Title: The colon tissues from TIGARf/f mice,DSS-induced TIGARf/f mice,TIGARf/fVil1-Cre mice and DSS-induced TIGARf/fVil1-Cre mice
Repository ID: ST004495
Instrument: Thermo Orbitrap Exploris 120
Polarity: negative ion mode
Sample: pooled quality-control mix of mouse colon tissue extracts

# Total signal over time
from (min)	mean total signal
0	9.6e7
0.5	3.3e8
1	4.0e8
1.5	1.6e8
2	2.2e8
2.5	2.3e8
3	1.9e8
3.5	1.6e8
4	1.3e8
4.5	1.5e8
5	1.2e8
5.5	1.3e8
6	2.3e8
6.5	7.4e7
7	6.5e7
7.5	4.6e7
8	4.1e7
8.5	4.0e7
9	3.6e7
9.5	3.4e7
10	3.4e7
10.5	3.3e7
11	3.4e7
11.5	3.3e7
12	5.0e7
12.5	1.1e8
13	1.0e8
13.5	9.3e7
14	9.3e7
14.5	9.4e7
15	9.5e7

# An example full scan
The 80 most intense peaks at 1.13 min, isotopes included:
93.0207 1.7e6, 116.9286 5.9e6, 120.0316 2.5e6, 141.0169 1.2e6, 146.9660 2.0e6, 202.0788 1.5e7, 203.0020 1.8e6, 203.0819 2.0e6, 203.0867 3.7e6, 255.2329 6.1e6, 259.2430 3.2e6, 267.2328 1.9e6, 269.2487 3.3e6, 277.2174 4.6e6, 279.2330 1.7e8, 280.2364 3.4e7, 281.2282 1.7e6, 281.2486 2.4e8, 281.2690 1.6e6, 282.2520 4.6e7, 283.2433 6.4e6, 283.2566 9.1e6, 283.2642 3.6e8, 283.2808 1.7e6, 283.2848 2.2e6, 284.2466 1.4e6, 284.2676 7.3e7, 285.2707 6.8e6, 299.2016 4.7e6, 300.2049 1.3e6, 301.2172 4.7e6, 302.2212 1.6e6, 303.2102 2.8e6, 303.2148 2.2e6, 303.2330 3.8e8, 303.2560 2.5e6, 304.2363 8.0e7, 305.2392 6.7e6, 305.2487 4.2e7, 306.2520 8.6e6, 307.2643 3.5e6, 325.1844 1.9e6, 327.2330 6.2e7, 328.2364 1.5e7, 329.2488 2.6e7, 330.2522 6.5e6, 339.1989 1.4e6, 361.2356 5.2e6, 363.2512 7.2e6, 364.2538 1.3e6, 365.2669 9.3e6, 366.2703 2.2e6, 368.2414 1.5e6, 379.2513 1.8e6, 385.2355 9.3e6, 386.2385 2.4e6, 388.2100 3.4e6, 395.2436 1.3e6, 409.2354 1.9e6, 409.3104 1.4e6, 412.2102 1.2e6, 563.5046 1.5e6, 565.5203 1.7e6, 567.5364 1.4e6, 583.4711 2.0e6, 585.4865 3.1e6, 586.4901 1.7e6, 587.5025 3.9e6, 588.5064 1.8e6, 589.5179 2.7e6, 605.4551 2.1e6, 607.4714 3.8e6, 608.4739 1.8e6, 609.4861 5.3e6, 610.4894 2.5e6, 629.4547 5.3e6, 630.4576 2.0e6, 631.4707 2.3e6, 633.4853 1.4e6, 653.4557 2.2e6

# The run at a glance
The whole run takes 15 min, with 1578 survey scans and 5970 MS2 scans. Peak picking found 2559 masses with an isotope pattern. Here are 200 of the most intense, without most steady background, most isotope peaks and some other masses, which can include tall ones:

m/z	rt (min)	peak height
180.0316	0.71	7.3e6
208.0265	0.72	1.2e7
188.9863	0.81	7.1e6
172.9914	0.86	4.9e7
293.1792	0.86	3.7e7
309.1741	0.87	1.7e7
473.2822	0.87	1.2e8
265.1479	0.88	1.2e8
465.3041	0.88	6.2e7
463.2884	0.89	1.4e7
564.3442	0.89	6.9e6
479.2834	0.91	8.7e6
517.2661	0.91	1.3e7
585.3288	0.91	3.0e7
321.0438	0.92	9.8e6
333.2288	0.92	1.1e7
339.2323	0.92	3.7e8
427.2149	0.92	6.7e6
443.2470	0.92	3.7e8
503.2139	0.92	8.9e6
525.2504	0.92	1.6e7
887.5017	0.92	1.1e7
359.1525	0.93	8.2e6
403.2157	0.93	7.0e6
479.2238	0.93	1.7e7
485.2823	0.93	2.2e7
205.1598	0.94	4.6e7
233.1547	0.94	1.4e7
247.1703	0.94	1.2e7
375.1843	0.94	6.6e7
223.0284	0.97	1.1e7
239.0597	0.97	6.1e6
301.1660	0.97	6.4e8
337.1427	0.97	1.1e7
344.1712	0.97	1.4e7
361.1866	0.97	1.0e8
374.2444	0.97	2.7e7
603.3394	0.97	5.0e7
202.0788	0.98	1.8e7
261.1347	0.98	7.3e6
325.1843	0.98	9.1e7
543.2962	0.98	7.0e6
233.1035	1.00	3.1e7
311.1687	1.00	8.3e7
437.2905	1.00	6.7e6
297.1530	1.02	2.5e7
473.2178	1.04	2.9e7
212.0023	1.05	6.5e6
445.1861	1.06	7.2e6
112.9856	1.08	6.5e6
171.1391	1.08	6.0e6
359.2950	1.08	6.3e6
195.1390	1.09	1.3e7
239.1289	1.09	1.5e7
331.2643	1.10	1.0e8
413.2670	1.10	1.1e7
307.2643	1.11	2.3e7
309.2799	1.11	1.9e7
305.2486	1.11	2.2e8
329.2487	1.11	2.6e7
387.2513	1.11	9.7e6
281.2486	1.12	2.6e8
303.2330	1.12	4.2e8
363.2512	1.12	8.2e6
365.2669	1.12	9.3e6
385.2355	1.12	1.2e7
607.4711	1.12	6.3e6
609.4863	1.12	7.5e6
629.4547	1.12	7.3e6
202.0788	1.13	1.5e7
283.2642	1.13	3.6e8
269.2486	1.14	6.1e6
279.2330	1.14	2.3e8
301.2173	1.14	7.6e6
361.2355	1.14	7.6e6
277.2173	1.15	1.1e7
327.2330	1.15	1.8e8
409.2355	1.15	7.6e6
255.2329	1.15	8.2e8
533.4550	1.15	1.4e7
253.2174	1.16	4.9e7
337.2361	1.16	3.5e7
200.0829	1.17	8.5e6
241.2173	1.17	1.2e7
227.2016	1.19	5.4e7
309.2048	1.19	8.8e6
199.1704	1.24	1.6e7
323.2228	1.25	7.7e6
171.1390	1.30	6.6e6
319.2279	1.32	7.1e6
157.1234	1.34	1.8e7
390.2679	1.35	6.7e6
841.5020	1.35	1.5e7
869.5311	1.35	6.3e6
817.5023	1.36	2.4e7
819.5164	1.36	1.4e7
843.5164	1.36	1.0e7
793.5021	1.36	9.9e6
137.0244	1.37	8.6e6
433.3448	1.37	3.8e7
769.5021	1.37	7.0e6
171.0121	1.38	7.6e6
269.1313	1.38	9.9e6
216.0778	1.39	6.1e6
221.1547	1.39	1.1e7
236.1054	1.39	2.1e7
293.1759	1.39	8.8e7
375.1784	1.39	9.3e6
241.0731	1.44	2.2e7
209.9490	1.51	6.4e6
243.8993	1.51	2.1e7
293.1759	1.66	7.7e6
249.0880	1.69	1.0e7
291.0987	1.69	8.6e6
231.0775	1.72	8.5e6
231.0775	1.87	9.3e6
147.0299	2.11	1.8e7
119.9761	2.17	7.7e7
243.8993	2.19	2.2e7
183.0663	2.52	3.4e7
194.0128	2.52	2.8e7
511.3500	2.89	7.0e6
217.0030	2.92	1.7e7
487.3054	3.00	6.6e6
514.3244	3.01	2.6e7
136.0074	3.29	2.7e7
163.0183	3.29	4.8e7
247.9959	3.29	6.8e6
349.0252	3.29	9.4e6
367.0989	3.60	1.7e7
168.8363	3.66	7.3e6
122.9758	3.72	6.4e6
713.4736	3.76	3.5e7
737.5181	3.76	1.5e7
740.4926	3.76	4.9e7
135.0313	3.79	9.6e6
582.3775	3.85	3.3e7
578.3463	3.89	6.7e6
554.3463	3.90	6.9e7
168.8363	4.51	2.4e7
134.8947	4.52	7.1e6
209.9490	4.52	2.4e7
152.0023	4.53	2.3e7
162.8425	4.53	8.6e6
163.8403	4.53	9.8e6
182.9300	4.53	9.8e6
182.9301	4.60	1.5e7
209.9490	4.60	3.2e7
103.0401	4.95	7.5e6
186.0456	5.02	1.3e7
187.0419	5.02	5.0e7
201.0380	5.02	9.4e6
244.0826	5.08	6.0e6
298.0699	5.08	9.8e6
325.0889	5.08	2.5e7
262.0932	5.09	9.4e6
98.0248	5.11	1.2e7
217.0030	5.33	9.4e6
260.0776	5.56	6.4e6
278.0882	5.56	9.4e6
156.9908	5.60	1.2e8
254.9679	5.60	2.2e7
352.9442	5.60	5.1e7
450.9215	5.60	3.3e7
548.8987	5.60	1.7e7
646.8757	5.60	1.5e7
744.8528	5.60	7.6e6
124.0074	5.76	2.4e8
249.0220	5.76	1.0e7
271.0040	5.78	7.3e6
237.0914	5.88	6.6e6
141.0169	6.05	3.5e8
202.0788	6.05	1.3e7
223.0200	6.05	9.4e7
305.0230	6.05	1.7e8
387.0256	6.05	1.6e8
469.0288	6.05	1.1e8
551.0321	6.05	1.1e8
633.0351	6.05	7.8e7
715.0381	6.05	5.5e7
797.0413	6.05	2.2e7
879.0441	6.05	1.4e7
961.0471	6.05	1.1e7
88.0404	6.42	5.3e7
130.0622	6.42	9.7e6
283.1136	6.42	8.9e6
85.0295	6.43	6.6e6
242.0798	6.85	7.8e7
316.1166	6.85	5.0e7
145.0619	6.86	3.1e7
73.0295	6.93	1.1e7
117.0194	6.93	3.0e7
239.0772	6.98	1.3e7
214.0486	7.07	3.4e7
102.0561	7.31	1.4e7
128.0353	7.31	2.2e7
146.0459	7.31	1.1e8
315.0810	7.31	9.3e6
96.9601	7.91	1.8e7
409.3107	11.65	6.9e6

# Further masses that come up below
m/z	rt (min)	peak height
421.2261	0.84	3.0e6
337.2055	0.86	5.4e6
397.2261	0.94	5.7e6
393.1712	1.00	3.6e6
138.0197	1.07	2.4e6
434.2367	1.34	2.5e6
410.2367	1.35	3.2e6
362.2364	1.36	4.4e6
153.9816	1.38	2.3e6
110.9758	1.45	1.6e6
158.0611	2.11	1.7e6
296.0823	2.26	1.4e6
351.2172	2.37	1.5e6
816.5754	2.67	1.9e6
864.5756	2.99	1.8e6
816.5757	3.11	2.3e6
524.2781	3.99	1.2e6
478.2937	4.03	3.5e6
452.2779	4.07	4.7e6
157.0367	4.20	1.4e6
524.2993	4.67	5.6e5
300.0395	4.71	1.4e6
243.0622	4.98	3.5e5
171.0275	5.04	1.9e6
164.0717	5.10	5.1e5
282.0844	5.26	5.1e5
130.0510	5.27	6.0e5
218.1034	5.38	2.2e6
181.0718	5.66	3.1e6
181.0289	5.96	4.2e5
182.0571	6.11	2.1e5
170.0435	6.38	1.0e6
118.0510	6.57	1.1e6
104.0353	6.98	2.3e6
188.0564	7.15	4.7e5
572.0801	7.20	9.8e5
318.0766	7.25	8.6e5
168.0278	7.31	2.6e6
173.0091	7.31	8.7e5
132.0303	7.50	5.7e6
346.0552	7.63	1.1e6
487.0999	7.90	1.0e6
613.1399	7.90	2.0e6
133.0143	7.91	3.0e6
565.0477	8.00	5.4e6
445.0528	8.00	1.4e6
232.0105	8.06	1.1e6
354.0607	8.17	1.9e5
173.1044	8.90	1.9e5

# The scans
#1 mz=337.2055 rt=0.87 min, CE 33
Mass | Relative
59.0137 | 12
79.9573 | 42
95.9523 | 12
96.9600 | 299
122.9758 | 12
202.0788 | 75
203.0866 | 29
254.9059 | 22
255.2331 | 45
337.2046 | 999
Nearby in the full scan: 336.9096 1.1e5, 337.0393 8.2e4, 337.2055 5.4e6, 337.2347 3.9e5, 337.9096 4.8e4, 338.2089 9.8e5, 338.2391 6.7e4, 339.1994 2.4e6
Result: Likely 2-tetradecoxyethyl hydrogen sulfate, CCCCCCCCCCCCCCOCCOS(=O)(=O)O or a close isomer (C16H34O5S, [M-H]-). Estimated probability 0.77. Class: Organic sulfuric acids and derivatives.
Fragment ions:
337.2046: C16H33O5S- (precursor)
255.2331: C16H31O2- loss of H2O3S
122.9758: C2H3O4S-
96.9600: HO4S-
59.0137: C2H3O2-

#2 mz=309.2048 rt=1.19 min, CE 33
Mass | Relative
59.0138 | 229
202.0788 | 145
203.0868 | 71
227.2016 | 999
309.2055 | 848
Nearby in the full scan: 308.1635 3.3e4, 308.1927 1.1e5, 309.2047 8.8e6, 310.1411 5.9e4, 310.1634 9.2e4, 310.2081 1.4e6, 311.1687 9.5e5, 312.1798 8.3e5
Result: Tentatively the lipid FA 15:0 (C15H30O2, [M-H+HCOONa]-). This ion alone may not settle the call. Estimated probability 0.53.
Fragment ions:
309.2055: C16H30NaO4- (precursor)
227.2016: C14H27O2- loss of C2H3NaO2
59.0138: C2H3O2-

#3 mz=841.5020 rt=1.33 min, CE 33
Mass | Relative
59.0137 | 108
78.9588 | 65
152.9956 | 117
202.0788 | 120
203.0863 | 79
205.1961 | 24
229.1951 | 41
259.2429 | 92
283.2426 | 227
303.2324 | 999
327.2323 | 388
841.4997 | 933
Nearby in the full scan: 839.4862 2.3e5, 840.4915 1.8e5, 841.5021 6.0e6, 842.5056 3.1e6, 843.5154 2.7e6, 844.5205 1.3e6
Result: The fragments point to phosphatidylglycerol (or its isomer BMP): PG 20:4_22:6, C48H75O10P, [M-H]-. Chain lengths come from the fragments; sn-positions and double-bond positions are open.
Fragment ions:
841.4997: C48H74O10P- (precursor)
327.2323: C22H31O2-
303.2324: C20H31O2-
283.2426: C21H31-
259.2429: C19H31-
152.9956: C3H6O5P-
78.9588: O3P-
59.0137: C2H3O2-

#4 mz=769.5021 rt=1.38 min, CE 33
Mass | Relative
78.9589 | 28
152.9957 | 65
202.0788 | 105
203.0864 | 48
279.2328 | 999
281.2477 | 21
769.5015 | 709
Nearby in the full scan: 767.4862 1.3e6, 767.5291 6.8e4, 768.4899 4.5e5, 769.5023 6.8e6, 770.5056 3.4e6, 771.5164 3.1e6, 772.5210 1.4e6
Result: Level 3: PG 18:2_18:2 | C42H75O10P | [M-H]-.
Fragment ions:
769.5015: C42H74O10P- (precursor)
279.2328: C18H31O2-
152.9957: C3H6O5P-

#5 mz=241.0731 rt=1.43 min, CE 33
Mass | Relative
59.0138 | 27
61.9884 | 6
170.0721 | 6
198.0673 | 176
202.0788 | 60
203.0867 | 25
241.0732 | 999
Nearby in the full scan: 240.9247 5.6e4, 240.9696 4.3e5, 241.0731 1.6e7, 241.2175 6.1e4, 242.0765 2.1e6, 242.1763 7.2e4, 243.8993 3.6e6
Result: Likely lumichrome, Cc1cc2nc3[nH]c(=O)[nH]c(=O)c3nc2cc1C (C12H10N4O2, [M-H]-). Estimated probability 0.87. Class: Pteridines and derivatives.
Fragment ions:
241.0732: C12H9N4O2- (precursor)
198.0673: C11H8N3O- loss of HNCO
59.0138: C2H3O2-
Candidates for C12H10N4O2 [M-H]-, with the chance of each:
lumichrome, Cc1cc2nc3[nH]c(=O)[nH]c(=O)c3nc2cc1C (87%)
8-benzyl-3,7-dihydropurine-2,6-dione, O=c1[nH]c(=O)c2[nH]c(Cc3ccccc3)nc2[nH]1 (3%)
other (10%)

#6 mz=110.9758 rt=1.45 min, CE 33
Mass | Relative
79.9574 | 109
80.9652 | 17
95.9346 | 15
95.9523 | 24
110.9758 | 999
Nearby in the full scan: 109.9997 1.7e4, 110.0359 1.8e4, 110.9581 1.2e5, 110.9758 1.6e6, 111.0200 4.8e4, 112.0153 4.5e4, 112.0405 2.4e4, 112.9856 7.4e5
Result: Likely Methyl bisulfate, COS(=O)(=O)O (CH4O4S, [M-H]-). Estimated probability 0.81. Class: Organic sulfuric acids and derivatives.
Fragment ions:
110.9758: CH3O4S- (precursor)
80.9652: HO3S- loss of CH2O
Candidates for CH4O4S [M-H]-, with the chance of each:
Methyl bisulfate, COS(=O)(=O)O (81%)
other (19%)

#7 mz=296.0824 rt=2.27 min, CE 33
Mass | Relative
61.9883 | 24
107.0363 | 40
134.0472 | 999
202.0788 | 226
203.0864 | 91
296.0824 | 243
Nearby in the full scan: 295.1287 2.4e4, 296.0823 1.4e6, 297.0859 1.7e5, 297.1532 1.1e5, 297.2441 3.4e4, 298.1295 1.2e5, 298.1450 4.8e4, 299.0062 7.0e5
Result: Likely 5'-methylthioadenosine, CSCC1OC(n2cnc3c(N)ncnc32)C(O)C1O or a close isomer (C11H15N5O3S, [M-H]-). Estimated probability 0.79.
Fragment ions:
296.0824: C11H14N5O3S- (precursor)
134.0472: C5H4N5-
Candidates for C11H15N5O3S [M-H]-, with the chance of each:
5'-methylthioadenosine, CSCC1OC(n2cnc3c(N)ncnc32)C(O)C1O (38%)
other (62%)

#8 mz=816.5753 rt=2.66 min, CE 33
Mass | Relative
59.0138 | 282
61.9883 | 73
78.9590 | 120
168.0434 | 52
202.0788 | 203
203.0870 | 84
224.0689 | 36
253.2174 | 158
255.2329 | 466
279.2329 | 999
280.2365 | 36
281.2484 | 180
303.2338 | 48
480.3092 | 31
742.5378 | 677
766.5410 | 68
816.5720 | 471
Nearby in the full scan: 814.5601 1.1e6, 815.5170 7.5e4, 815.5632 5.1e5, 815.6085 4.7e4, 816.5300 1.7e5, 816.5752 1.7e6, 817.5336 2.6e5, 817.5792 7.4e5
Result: Fragments are those of a phosphatidylcholine. Mass fits PC 34:2, C42H80NO8P, as [M+CH3COO]-.
Fragment ions:
816.5720: C44H83NO10P- (precursor)
766.5410: C43H77NO8P-
742.5378: C41H77NO8P- loss of C3H6O2
303.2338: C20H31O2-
281.2484: C18H33O2-
279.2329: C18H31O2-
255.2329: C16H31O2-
253.2174: C16H29O2-
168.0434: C4H11NO4P-
78.9590: O3P-
59.0138: C2H3O2-

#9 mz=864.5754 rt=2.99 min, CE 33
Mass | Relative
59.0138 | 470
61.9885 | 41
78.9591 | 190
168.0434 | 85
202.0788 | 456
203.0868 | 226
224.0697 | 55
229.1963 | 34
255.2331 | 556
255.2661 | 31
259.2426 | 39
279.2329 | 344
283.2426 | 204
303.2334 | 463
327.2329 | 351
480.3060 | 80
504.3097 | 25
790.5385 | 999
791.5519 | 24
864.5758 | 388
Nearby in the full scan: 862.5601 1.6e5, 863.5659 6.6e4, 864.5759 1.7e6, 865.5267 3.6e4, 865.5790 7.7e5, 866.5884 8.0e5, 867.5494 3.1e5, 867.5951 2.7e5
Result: phosphatidylcholine; PC 38:6; C46H80NO8P; [M+CH3COO]-. Sum composition; the individual chains are not resolved.
Fragment ions:
864.5758: C48H83NO10P- (precursor)
790.5385: C45H77NO8P- loss of C3H6O2
327.2329: C22H31O2-
303.2334: C20H31O2-
283.2426: C21H31-
279.2329: C18H31O2-
255.2331: C16H31O2-
224.0697: C7H15NO5P-
168.0434: C4H11NO4P-
78.9591: O3P-
59.0138: C2H3O2-

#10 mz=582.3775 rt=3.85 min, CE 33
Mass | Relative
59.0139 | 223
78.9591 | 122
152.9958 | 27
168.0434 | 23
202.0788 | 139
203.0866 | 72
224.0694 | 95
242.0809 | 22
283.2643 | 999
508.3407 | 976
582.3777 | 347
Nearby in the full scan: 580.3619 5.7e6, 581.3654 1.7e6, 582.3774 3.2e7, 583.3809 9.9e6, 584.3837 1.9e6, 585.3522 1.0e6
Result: [M+CH3COO]- of LPC 18:0, C26H54NO7P; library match, given at the level the spectrum supports. Class: lysophosphatidylcholine.
Fragment ions:
582.3777: C28H57NO9P- (precursor)
508.3407: C25H51NO7P- loss of C3H6O2
283.2643: C18H35O2-
224.0694: C7H15NO5P-
168.0434: C4H11NO4P-
152.9958: C3H6O5P-
78.9591: O3P-

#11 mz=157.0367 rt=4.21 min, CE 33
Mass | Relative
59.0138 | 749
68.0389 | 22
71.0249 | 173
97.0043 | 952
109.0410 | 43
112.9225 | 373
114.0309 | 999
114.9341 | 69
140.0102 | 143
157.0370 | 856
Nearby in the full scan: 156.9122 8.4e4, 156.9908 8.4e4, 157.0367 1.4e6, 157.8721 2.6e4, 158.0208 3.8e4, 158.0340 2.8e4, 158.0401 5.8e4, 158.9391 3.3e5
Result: Likely Allantoin, NC(=O)NC1N=C(O)N=C1O (C4H6N4O3, [M-H]-). Estimated probability 0.80.
Fragment ions:
157.0370: C4H5N4O3- (precursor)
140.0102: C4H2N3O3- loss of NH3
114.0309: C3H4N3O2- loss of HNCO
97.0043: C3HN2O2- loss of CH4N2O
71.0249: C2H3N2O- loss of C2H2N2O2
59.0138: C2H3O2- loss of C2H2N4O
Candidates for C4H6N4O3 [M-H]-, with the chance of each:
Allantoin, NC(=O)NC1N=C(O)N=C1O (80%)
(5-hydroxy-2-oxo-1H-imidazol-3-yl)urea, NC(=O)Nn1cc(O)[nH]c1=O (3%)
other (17%)

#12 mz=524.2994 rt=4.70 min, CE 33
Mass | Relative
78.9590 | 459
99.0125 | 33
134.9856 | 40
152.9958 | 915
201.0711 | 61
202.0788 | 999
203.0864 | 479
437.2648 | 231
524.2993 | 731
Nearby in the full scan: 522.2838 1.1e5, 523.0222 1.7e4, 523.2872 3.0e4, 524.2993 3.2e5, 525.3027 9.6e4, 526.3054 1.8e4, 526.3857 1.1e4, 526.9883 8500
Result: Probably LPS 18:0, C24H48NO9P, as [M-H]-. Estimated probability 0.80.
Fragment ions:
524.2993: C24H47NO9P- (precursor)
201.0711: C16H9-
152.9958: C3H6O5P-
78.9590: O3P-

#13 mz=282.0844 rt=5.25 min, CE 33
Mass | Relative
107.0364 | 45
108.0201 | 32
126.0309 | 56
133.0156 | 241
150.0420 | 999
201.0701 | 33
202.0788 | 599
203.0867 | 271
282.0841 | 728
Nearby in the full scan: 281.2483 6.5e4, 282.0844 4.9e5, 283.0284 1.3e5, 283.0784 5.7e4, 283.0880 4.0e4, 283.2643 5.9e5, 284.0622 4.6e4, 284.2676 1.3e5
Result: Tentatively Guanosine, Nc1nc2c(ncn2C2OC(CO)C(O)C2O)c(=O)[nH]1 or a related isomer (C10H13N5O5, [M-H]-). Estimated probability 0.65. Class: Purine nucleosides.
Fragment ions:
282.0841: C10H12N5O5- (precursor)
150.0420: C5H4N5O-
126.0309: C4H4N3O2-
107.0364: C4H3N4-
Candidates for C10H13N5O5 [M-H]-, with the chance of each:
Guanosine, Nc1nc2c(ncn2C2OC(CO)C(O)C2O)c(=O)[nH]1 (22%)
other (78%)

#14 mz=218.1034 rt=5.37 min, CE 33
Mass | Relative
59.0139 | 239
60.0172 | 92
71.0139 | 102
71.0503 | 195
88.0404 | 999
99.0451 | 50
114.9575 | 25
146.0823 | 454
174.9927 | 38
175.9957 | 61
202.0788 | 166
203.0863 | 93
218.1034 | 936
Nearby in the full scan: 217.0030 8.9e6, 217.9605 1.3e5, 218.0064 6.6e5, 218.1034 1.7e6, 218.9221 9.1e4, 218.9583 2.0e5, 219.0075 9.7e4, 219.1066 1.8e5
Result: [M-H]-, C9H17NO5, CC(C)(CO)C(O)C(=O)NCCC(=O)O, pantothenic acid [level 2]. Belongs to Organooxygen compounds.
Fragment ions:
218.1034: C9H16NO5- (precursor)
146.0823: C6H12NO3- (*NC(=O)C(O)C(C)(C)CO)
99.0451: C5H7O2-
88.0404: C3H6NO2-
71.0503: C4H7O- (*C(C)(C)CO)
71.0139: C3H3O2-
59.0139: C2H3O2- acetate or sugar cross-ring ion

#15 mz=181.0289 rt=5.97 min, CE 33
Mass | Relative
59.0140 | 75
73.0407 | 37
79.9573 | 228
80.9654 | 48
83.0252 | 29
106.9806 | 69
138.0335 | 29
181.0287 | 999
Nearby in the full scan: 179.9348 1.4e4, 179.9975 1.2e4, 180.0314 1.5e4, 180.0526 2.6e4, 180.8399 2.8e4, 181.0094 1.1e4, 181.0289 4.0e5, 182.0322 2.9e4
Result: Likely 2-[(2-aminoacetyl)amino]ethanesulfonic acid, NCC(=O)NCCS(=O)(=O)O (C4H10N2O4S, [M-H]-). Estimated probability 0.73. Class: Carboxylic acids and derivatives.
Fragment ions:
181.0287: C4H9N2O4S- (precursor)
106.9806: C2H3O3S- loss of C2H6N2O
83.0252: C3H3N2O-
80.9654: HO3S-
73.0407: C2H5N2O-
59.0140: C2H3O2-
Candidates for C4H10N2O4S [M-H]-, with the chance of each:
2-[(2-aminoacetyl)amino]ethanesulfonic acid, NCC(=O)NCCS(=O)(=O)O (73%)
other (27%)

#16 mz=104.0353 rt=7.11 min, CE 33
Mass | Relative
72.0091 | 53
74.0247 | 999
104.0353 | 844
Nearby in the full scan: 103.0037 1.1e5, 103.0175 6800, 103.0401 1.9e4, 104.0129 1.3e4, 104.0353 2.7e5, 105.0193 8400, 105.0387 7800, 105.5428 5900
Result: C3H7NO3, seen as [M-H]-; assigned to SERINE, NC(CO)C(=O)O. Estimated probability 0.91. Class: Carboxylic acids and derivatives.
Fragment ions:
104.0353: C3H6NO3- (precursor)
74.0247: C2H4NO2- glycinate
72.0091: C2H2NO2- loss of CH4O
Candidates for C3H7NO3 [M-H]-, with the chance of each:
SERINE, NC(CO)C(=O)O (91%)
other (9%)

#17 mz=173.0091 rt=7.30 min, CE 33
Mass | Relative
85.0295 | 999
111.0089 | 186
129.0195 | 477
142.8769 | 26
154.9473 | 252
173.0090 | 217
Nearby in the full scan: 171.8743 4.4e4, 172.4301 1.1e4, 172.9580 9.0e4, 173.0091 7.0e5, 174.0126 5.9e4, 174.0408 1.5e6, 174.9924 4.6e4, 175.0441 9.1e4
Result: Likely Aconitic acid, O=C(O)C=C(CC(=O)O)C(=O)O (C6H6O6, [M-H]-). Estimated probability 0.87. Class: Carboxylic acids and derivatives.
Fragment ions:
173.0090: C6H5O6- (precursor)
129.0195: C5H5O4- loss of CO2
111.0089: C5H3O3- loss of CH2O3
85.0295: C4H5O2- loss of C2O4
Candidates for C6H6O6 [M-H]-, with the chance of each:
Aconitic acid, O=C(O)C=C(CC(=O)O)C(=O)O (87%)
other (13%)

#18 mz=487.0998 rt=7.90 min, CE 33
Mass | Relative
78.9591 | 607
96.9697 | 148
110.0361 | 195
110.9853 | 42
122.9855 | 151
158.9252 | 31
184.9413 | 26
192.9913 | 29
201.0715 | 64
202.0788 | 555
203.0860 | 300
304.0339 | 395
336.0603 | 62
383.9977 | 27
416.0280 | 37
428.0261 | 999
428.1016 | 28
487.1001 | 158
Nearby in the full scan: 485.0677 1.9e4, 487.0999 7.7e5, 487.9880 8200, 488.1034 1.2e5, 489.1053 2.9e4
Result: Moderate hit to Citicoline, C[N+](C)(C)CCOP(=O)([O-])OP(=O)(O)OCC1OC(n2ccc(N)nc2=O)C(O)C1O; C14H26N4O11P2 as [M-H]-. The formula is firmer than the structure. Belongs to Pyrimidine nucleotides.
Fragment ions:
487.1001: C14H25N4O11P2- (precursor)
428.0261: C11H16N3O11P2- loss of C3H9N
336.0603: C10H15N3O8P-
304.0339: C9H11N3O7P-
122.9855: C2H4O4P-
110.9853: CH4O4P-
110.0361: C4H4N3O-
96.9697: H2O4P-
78.9591: O3P-

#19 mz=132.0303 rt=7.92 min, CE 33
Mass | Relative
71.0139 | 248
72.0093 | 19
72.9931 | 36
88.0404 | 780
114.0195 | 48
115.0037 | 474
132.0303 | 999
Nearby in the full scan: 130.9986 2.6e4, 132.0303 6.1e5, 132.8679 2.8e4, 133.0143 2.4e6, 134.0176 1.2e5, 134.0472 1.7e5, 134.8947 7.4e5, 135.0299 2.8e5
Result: C4H7NO4, seen as [M-H]-; assigned to Aspartic acid, NC(CC(=O)O)C(=O)O. Estimated probability 0.94. Class: Carboxylic acids and derivatives.
Fragment ions:
132.0303: C4H6NO4- (precursor)
115.0037: C4H3O4- loss of NH3
114.0195: C4H4NO3- loss of H2O
88.0404: C3H6NO2- loss of CO2
72.9931: C2HO3- loss of C2H5NO
71.0139: C3H3O2- loss of CH3NO2
Candidates for C4H7NO4 [M-H]-, with the chance of each:
Aspartic acid, NC(CC(=O)O)C(=O)O (94%)
other (6%)

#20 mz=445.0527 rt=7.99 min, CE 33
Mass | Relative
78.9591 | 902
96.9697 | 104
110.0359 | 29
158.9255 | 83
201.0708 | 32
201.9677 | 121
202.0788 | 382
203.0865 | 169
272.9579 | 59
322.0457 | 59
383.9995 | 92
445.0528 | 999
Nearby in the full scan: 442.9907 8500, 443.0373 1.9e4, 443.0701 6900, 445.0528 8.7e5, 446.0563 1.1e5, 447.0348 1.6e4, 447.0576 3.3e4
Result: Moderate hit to Cdp-ethanolamine, OC1C(COP(=O)(O)OP(=O)(O)OCCN)OC(n2ccc(N)nc2=O)C1O; C11H20N4O11P2 as [M-H]-. The formula is firmer than the structure. Class: Nucleosides, nucleotides, and analogues / Pyrimidine nucleotides.
Fragment ions:
445.0528: C11H19N4O11P2- (precursor)
383.9995: C9H12N3O10P2- loss of C2H7NO
272.9579: C5H7O9P2-
201.9677: C2H6NO6P2-
110.0359: C4H4N3O-
96.9697: H2O4P-
78.9591: O3P-

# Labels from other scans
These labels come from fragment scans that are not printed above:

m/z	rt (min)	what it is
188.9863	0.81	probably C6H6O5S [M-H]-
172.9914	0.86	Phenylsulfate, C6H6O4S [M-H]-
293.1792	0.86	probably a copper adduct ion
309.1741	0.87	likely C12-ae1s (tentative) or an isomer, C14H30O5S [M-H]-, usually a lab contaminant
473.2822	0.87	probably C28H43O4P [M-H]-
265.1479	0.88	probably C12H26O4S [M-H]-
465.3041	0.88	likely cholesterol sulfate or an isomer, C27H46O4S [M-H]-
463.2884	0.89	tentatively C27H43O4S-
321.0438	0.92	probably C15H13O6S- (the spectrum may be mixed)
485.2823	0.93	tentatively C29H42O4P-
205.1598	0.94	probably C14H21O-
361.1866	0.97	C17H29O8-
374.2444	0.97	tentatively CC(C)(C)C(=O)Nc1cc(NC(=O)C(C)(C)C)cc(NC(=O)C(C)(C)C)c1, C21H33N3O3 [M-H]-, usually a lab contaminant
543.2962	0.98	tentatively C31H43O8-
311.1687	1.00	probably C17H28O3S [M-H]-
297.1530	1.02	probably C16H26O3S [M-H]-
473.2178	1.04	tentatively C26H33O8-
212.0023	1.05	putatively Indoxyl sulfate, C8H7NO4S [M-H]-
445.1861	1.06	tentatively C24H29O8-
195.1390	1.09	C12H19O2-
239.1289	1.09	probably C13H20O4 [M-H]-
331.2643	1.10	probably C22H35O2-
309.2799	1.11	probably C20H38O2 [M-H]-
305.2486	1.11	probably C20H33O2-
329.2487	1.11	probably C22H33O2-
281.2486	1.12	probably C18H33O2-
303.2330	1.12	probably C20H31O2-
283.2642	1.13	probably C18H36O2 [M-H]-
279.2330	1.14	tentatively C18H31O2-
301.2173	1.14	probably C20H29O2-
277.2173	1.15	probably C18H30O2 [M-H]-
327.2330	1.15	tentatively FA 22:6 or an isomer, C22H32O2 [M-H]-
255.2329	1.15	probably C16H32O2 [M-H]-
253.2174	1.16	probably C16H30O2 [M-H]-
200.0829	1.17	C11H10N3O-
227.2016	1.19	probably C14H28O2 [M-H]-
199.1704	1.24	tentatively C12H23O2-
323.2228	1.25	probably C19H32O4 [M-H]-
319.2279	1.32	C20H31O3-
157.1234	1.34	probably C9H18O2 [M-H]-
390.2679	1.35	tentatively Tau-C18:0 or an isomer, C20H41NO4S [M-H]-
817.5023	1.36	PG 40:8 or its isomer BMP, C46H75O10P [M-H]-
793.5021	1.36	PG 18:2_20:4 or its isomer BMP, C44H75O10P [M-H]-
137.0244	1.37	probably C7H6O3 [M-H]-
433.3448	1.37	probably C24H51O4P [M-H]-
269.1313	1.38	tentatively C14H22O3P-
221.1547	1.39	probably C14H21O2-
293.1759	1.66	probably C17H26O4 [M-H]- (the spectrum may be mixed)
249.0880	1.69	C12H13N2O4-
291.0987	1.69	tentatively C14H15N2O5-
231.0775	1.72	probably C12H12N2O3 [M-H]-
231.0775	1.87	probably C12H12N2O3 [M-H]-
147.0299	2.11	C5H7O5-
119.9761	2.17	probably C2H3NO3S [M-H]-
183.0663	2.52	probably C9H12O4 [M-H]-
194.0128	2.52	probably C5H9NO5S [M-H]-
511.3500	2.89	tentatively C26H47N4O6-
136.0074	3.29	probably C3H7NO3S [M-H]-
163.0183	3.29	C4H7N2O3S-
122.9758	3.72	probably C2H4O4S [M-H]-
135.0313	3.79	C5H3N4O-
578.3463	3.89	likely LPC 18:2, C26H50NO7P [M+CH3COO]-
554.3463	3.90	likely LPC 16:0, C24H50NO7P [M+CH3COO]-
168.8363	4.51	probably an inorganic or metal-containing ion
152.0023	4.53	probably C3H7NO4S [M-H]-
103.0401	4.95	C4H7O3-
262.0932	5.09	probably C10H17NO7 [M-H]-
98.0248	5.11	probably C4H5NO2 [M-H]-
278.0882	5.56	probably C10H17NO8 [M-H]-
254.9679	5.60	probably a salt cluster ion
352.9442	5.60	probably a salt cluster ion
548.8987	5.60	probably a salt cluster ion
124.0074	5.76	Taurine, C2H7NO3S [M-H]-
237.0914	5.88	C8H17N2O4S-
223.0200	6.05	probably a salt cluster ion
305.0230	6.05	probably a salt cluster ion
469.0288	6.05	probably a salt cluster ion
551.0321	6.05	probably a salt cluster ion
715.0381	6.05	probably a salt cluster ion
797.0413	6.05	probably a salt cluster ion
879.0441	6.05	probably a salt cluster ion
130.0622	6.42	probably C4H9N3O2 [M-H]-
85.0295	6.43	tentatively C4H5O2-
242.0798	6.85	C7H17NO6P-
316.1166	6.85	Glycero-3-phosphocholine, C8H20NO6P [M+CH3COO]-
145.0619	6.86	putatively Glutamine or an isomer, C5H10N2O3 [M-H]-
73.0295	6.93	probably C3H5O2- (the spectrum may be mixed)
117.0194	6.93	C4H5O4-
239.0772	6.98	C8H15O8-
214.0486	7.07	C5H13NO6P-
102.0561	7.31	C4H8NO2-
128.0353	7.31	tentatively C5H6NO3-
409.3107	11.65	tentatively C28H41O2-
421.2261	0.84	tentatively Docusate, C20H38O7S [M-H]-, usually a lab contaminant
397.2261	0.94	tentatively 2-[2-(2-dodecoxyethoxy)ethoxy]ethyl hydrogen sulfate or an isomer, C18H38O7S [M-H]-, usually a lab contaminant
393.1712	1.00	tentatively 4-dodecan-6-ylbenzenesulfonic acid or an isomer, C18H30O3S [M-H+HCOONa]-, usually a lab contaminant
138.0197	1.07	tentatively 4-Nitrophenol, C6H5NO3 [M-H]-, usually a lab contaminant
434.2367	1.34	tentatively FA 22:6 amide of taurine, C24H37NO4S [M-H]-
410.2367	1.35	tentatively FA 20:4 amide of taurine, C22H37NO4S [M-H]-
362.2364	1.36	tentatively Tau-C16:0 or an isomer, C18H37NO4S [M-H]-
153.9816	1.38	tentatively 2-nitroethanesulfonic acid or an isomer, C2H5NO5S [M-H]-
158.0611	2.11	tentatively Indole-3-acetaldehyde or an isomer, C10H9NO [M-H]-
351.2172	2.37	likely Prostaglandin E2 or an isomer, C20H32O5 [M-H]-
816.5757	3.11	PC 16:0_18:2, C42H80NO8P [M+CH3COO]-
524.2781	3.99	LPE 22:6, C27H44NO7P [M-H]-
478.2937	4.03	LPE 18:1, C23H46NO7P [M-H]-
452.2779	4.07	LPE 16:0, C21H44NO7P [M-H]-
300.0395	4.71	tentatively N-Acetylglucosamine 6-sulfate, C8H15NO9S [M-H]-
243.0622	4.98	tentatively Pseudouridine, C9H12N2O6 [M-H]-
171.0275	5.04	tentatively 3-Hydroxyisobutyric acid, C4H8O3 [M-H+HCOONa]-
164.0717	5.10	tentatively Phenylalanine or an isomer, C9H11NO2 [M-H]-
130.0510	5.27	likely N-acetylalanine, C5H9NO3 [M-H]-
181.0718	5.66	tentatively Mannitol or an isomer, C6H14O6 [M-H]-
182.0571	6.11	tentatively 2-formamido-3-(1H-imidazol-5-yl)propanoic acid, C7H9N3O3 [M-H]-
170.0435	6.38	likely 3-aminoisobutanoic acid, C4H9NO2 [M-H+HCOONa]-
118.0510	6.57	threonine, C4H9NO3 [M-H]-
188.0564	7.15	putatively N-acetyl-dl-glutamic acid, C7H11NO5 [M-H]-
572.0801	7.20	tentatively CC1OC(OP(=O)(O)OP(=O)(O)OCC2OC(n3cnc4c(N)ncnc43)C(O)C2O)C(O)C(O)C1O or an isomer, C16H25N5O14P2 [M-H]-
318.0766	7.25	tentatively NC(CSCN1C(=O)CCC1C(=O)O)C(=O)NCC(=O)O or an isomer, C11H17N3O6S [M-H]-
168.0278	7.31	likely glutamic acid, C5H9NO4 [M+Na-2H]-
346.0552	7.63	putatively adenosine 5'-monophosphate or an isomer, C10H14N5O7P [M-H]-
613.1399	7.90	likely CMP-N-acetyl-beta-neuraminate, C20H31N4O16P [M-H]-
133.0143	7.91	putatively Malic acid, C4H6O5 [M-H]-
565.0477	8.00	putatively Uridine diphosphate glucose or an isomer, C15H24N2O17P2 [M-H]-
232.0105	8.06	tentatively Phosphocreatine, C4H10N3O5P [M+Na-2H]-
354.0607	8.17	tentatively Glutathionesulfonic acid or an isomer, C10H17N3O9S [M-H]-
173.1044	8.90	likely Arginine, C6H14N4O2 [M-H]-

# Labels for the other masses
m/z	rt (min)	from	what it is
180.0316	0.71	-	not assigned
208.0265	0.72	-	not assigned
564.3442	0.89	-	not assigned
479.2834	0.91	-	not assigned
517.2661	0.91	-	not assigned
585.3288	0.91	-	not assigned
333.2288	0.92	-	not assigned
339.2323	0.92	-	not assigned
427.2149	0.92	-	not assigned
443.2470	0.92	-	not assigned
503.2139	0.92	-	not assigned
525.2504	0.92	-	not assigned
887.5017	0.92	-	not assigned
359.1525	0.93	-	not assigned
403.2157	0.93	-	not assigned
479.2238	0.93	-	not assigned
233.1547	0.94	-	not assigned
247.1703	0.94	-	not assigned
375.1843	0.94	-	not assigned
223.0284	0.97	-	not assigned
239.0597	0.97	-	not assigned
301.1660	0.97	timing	probably [M-H]- of the molecule that gives 361.1866 (C15H26O6)
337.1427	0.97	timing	probably [M+Cl]- of the molecule that gives 361.1866 (C15H26O6)
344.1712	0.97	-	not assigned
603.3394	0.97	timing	probably [2M-H]- of the molecule that gives 361.1866 (C15H26O6)
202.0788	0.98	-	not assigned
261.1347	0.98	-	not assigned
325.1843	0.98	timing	probably [M-H]- of the molecule that gives 393.1712 (tentatively 4-dodecan-6-ylbenzenesulfonic acid or an isomer), usually a lab contaminant
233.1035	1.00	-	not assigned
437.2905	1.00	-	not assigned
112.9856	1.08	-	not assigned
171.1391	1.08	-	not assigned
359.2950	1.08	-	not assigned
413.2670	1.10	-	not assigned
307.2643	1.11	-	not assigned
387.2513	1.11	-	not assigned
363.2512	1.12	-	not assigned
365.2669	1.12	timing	probably [M-H+CH3COONa]- of the molecule that gives 283.2642 (C18H36O2)
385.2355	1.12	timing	probably [M-H+CH3COONa]- of the molecule that gives 303.2330 (C20H32O2)
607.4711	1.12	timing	probably [2M-H]- of the molecule that gives 303.2330 (C20H32O2)
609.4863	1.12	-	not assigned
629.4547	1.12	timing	probably [2M+Na-2H]- of the molecule that gives 303.2330 (C20H32O2)
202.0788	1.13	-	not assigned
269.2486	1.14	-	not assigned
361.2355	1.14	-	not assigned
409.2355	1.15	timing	probably [M-H+CH3COONa]- of the molecule that gives 327.2330 (tentatively FA 22:6 or an isomer)
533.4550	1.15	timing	probably [2M+Na-2H]- of the molecule that gives 255.2329 (C16H32O2)
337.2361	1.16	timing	probably [M-H+CH3COONa]- of the molecule that gives 255.2329 (C16H32O2)
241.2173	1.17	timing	probably [M-H]- of the molecule that gives 309.2048 (tentatively FA 15:0)
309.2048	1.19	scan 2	tentatively FA 15:0, C15H30O2 [M-H+HCOONa]-
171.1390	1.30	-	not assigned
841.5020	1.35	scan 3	PG 20:4_22:6 or its isomer BMP, C48H75O10P [M-H]-
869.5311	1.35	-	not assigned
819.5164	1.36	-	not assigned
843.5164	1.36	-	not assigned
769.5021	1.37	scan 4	PG 18:2_18:2 or its isomer BMP, C42H75O10P [M-H]-
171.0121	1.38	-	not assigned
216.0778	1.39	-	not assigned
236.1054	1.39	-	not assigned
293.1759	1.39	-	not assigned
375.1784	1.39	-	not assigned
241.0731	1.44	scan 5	likely lumichrome, C12H10N4O2 [M-H]-
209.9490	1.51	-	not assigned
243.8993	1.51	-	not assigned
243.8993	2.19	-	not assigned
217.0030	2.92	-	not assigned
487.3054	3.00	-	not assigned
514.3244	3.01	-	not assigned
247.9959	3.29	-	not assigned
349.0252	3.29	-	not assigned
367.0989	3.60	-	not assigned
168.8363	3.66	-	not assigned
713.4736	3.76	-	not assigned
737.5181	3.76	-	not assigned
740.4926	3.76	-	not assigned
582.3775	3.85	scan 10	putatively LPC 18:0, C26H54NO7P [M+CH3COO]-
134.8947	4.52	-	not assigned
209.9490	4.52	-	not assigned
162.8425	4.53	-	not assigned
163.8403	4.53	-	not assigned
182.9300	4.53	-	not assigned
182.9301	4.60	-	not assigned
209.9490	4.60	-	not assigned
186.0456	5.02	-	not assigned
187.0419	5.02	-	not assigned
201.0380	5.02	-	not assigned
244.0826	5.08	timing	probably [M-H-H2O]- of the molecule that gives 262.0932 (C10H17NO7)
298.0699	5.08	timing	probably [M+Cl]- of the molecule that gives 262.0932 (C10H17NO7)
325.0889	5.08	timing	probably [M+NO3]- of the molecule that gives 262.0932 (C10H17NO7)
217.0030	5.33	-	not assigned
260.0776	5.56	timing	probably [M-H-H2O]- of the molecule that gives 278.0882 (C10H17NO8)
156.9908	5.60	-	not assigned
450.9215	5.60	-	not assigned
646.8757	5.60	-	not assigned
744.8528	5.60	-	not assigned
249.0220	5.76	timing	probably [2M-H]- of the molecule that gives 124.0074 (Taurine)
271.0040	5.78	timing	probably [2M+Na-2H]- of the molecule that gives 124.0074 (Taurine)
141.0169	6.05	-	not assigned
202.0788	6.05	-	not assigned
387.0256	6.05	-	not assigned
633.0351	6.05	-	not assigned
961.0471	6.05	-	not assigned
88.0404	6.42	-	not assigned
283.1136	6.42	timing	probably [2M+Na-2H]- of the molecule that gives 130.0622 (C4H9N3O2)
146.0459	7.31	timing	probably [M-H]- of the molecule that gives 168.0278 (likely glutamic acid)
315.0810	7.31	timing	probably [2M+Na-2H]- of the molecule that gives 168.0278 (likely glutamic acid)
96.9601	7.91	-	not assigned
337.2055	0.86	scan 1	likely 2-tetradecoxyethyl hydrogen sulfate or an isomer, C16H34O5S [M-H]-, usually a lab contaminant
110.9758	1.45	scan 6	likely Methyl bisulfate, CH4O4S [M-H]-
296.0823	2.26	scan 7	likely 5'-methylthioadenosine or an isomer, C11H15N5O3S [M-H]-
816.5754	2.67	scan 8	PC 34:2, C42H80NO8P [M+CH3COO]-
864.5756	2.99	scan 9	PC 38:6, C46H80NO8P [M+CH3COO]-
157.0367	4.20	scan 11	likely Allantoin, C4H6N4O3 [M-H]-
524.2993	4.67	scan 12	likely LPS 18:0, C24H48NO9P [M-H]-
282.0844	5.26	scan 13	tentatively Guanosine or an isomer, C10H13N5O5 [M-H]-
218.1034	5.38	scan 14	putatively pantothenic acid, C9H17NO5 [M-H]-
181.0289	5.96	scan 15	likely 2-[(2-aminoacetyl)amino]ethanesulfonic acid, C4H10N2O4S [M-H]-
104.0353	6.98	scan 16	SERINE, C3H7NO3 [M-H]-
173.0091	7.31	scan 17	likely Aconitic acid, C6H6O6 [M-H]-
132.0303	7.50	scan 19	Aspartic acid, C4H7NO4 [M-H]-
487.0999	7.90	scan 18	tentatively Citicoline or an isomer, C14H26N4O11P2 [M-H]-
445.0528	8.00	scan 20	tentatively Cdp-ethanolamine or an isomer, C11H20N4O11P2 [M-H]-

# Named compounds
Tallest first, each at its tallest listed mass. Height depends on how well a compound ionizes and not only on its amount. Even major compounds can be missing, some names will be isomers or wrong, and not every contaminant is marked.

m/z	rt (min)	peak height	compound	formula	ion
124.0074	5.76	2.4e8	Taurine	C2H7NO3S	[M-H]-
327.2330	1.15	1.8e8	tentatively FA 22:6 or an isomer	C22H32O2	[M-H]-
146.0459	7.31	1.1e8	likely glutamic acid	C5H9NO4	probably [M-H]-
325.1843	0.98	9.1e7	tentatively 4-dodecan-6-ylbenzenesulfonic acid or an isomer, usually a lab contaminant	C18H30O3S	probably [M-H]-
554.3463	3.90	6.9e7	likely LPC 16:0	C24H50NO7P	[M+CH3COO]-
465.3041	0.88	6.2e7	likely cholesterol sulfate or an isomer	C27H46O4S	[M-H]-
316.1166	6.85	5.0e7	Glycero-3-phosphocholine	C8H20NO6P	[M+CH3COO]-
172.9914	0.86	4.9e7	Phenylsulfate	C6H6O4S	[M-H]-
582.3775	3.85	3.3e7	putatively LPC 18:0	C26H54NO7P	[M+CH3COO]-
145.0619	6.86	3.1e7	putatively Glutamine or an isomer	C5H10N2O3	[M-H]-
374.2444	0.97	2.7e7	tentatively CC(C)(C)C(=O)Nc1cc(NC(=O)C(C)(C)C)cc(NC(=O)C(C)(C)C)c1, usually a lab contaminant	C21H33N3O3	[M-H]-
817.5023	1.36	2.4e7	PG 40:8 or its isomer BMP	C46H75O10P	[M-H]-
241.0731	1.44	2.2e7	likely lumichrome	C12H10N4O2	[M-H]-
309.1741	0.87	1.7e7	likely C12-ae1s (tentative) or an isomer, usually a lab contaminant	C14H30O5S	[M-H]-
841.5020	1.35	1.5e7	PG 20:4_22:6 or its isomer BMP	C48H75O10P	[M-H]-
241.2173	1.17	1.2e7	tentatively FA 15:0	C15H30O2	probably [M-H]-
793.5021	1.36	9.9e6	PG 18:2_20:4 or its isomer BMP	C44H75O10P	[M-H]-
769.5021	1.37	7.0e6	PG 18:2_18:2 or its isomer BMP	C42H75O10P	[M-H]-
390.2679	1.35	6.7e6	tentatively Tau-C18:0 or an isomer	C20H41NO4S	[M-H]-
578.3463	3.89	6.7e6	likely LPC 18:2	C26H50NO7P	[M+CH3COO]-
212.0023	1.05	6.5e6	putatively Indoxyl sulfate	C8H7NO4S	[M-H]-
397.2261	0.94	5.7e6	tentatively 2-[2-(2-dodecoxyethoxy)ethoxy]ethyl hydrogen sulfate or an isomer, usually a lab contaminant	C18H38O7S	[M-H]-
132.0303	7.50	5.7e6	Aspartic acid	C4H7NO4	[M-H]-
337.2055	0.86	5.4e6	likely 2-tetradecoxyethyl hydrogen sulfate or an isomer, usually a lab contaminant	C16H34O5S	[M-H]-
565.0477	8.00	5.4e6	putatively Uridine diphosphate glucose or an isomer	C15H24N2O17P2	[M-H]-
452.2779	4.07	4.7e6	LPE 16:0	C21H44NO7P	[M-H]-
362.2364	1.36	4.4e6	tentatively Tau-C16:0 or an isomer	C18H37NO4S	[M-H]-
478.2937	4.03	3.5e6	LPE 18:1	C23H46NO7P	[M-H]-
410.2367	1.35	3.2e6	tentatively FA 20:4 amide of taurine	C22H37NO4S	[M-H]-
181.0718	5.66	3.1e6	tentatively Mannitol or an isomer	C6H14O6	[M-H]-
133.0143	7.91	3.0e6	putatively Malic acid	C4H6O5	[M-H]-
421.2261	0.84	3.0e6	tentatively Docusate, usually a lab contaminant	C20H38O7S	[M-H]-
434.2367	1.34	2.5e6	tentatively FA 22:6 amide of taurine	C24H37NO4S	[M-H]-
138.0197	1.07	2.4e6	tentatively 4-Nitrophenol, usually a lab contaminant	C6H5NO3	[M-H]-
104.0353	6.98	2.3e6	SERINE	C3H7NO3	[M-H]-
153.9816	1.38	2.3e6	tentatively 2-nitroethanesulfonic acid or an isomer	C2H5NO5S	[M-H]-
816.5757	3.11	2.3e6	PC 16:0_18:2	C42H80NO8P	[M+CH3COO]-
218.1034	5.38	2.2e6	putatively pantothenic acid	C9H17NO5	[M-H]-
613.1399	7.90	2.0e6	likely CMP-N-acetyl-beta-neuraminate	C20H31N4O16P	[M-H]-
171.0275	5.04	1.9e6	tentatively 3-Hydroxyisobutyric acid	C4H8O3	[M-H+HCOONa]-
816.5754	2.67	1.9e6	PC 34:2	C42H80NO8P	[M+CH3COO]-
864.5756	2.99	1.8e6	PC 38:6	C46H80NO8P	[M+CH3COO]-
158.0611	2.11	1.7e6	tentatively Indole-3-acetaldehyde or an isomer	C10H9NO	[M-H]-
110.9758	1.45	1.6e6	likely Methyl bisulfate	CH4O4S	[M-H]-
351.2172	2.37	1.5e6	likely Prostaglandin E2 or an isomer	C20H32O5	[M-H]-
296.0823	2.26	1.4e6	likely 5'-methylthioadenosine or an isomer	C11H15N5O3S	[M-H]-
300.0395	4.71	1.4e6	tentatively N-Acetylglucosamine 6-sulfate	C8H15NO9S	[M-H]-
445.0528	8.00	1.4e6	tentatively Cdp-ethanolamine or an isomer	C11H20N4O11P2	[M-H]-
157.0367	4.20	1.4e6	likely Allantoin	C4H6N4O3	[M-H]-
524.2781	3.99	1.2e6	LPE 22:6	C27H44NO7P	[M-H]-
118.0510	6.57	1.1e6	threonine	C4H9NO3	[M-H]-
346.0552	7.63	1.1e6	putatively adenosine 5'-monophosphate or an isomer	C10H14N5O7P	[M-H]-
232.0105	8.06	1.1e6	tentatively Phosphocreatine	C4H10N3O5P	[M+Na-2H]-
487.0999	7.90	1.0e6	tentatively Citicoline or an isomer	C14H26N4O11P2	[M-H]-
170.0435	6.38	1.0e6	likely 3-aminoisobutanoic acid	C4H9NO2	[M-H+HCOONa]-
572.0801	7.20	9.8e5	tentatively CC1OC(OP(=O)(O)OP(=O)(O)OCC2OC(n3cnc4c(N)ncnc43)C(O)C2O)C(O)C(O)C1O or an isomer	C16H25N5O14P2	[M-H]-
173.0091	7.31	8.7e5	likely Aconitic acid	C6H6O6	[M-H]-
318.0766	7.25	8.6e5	tentatively NC(CSCN1C(=O)CCC1C(=O)O)C(=O)NCC(=O)O or an isomer	C11H17N3O6S	[M-H]-
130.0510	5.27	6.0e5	likely N-acetylalanine	C5H9NO3	[M-H]-
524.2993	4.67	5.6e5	likely LPS 18:0	C24H48NO9P	[M-H]-
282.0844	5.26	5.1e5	tentatively Guanosine or an isomer	C10H13N5O5	[M-H]-
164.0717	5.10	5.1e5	tentatively Phenylalanine or an isomer	C9H11NO2	[M-H]-
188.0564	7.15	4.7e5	putatively N-acetyl-dl-glutamic acid	C7H11NO5	[M-H]-
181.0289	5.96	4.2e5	likely 2-[(2-aminoacetyl)amino]ethanesulfonic acid	C4H10N2O4S	[M-H]-
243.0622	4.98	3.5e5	tentatively Pseudouridine	C9H12N2O6	[M-H]-
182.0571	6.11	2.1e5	tentatively 2-formamido-3-(1H-imidazol-5-yl)propanoic acid	C7H9N3O3	[M-H]-
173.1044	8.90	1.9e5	likely Arginine	C6H14N4O2	[M-H]-
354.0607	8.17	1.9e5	tentatively Glutathionesulfonic acid or an isomer	C10H17N3O9S	[M-H]-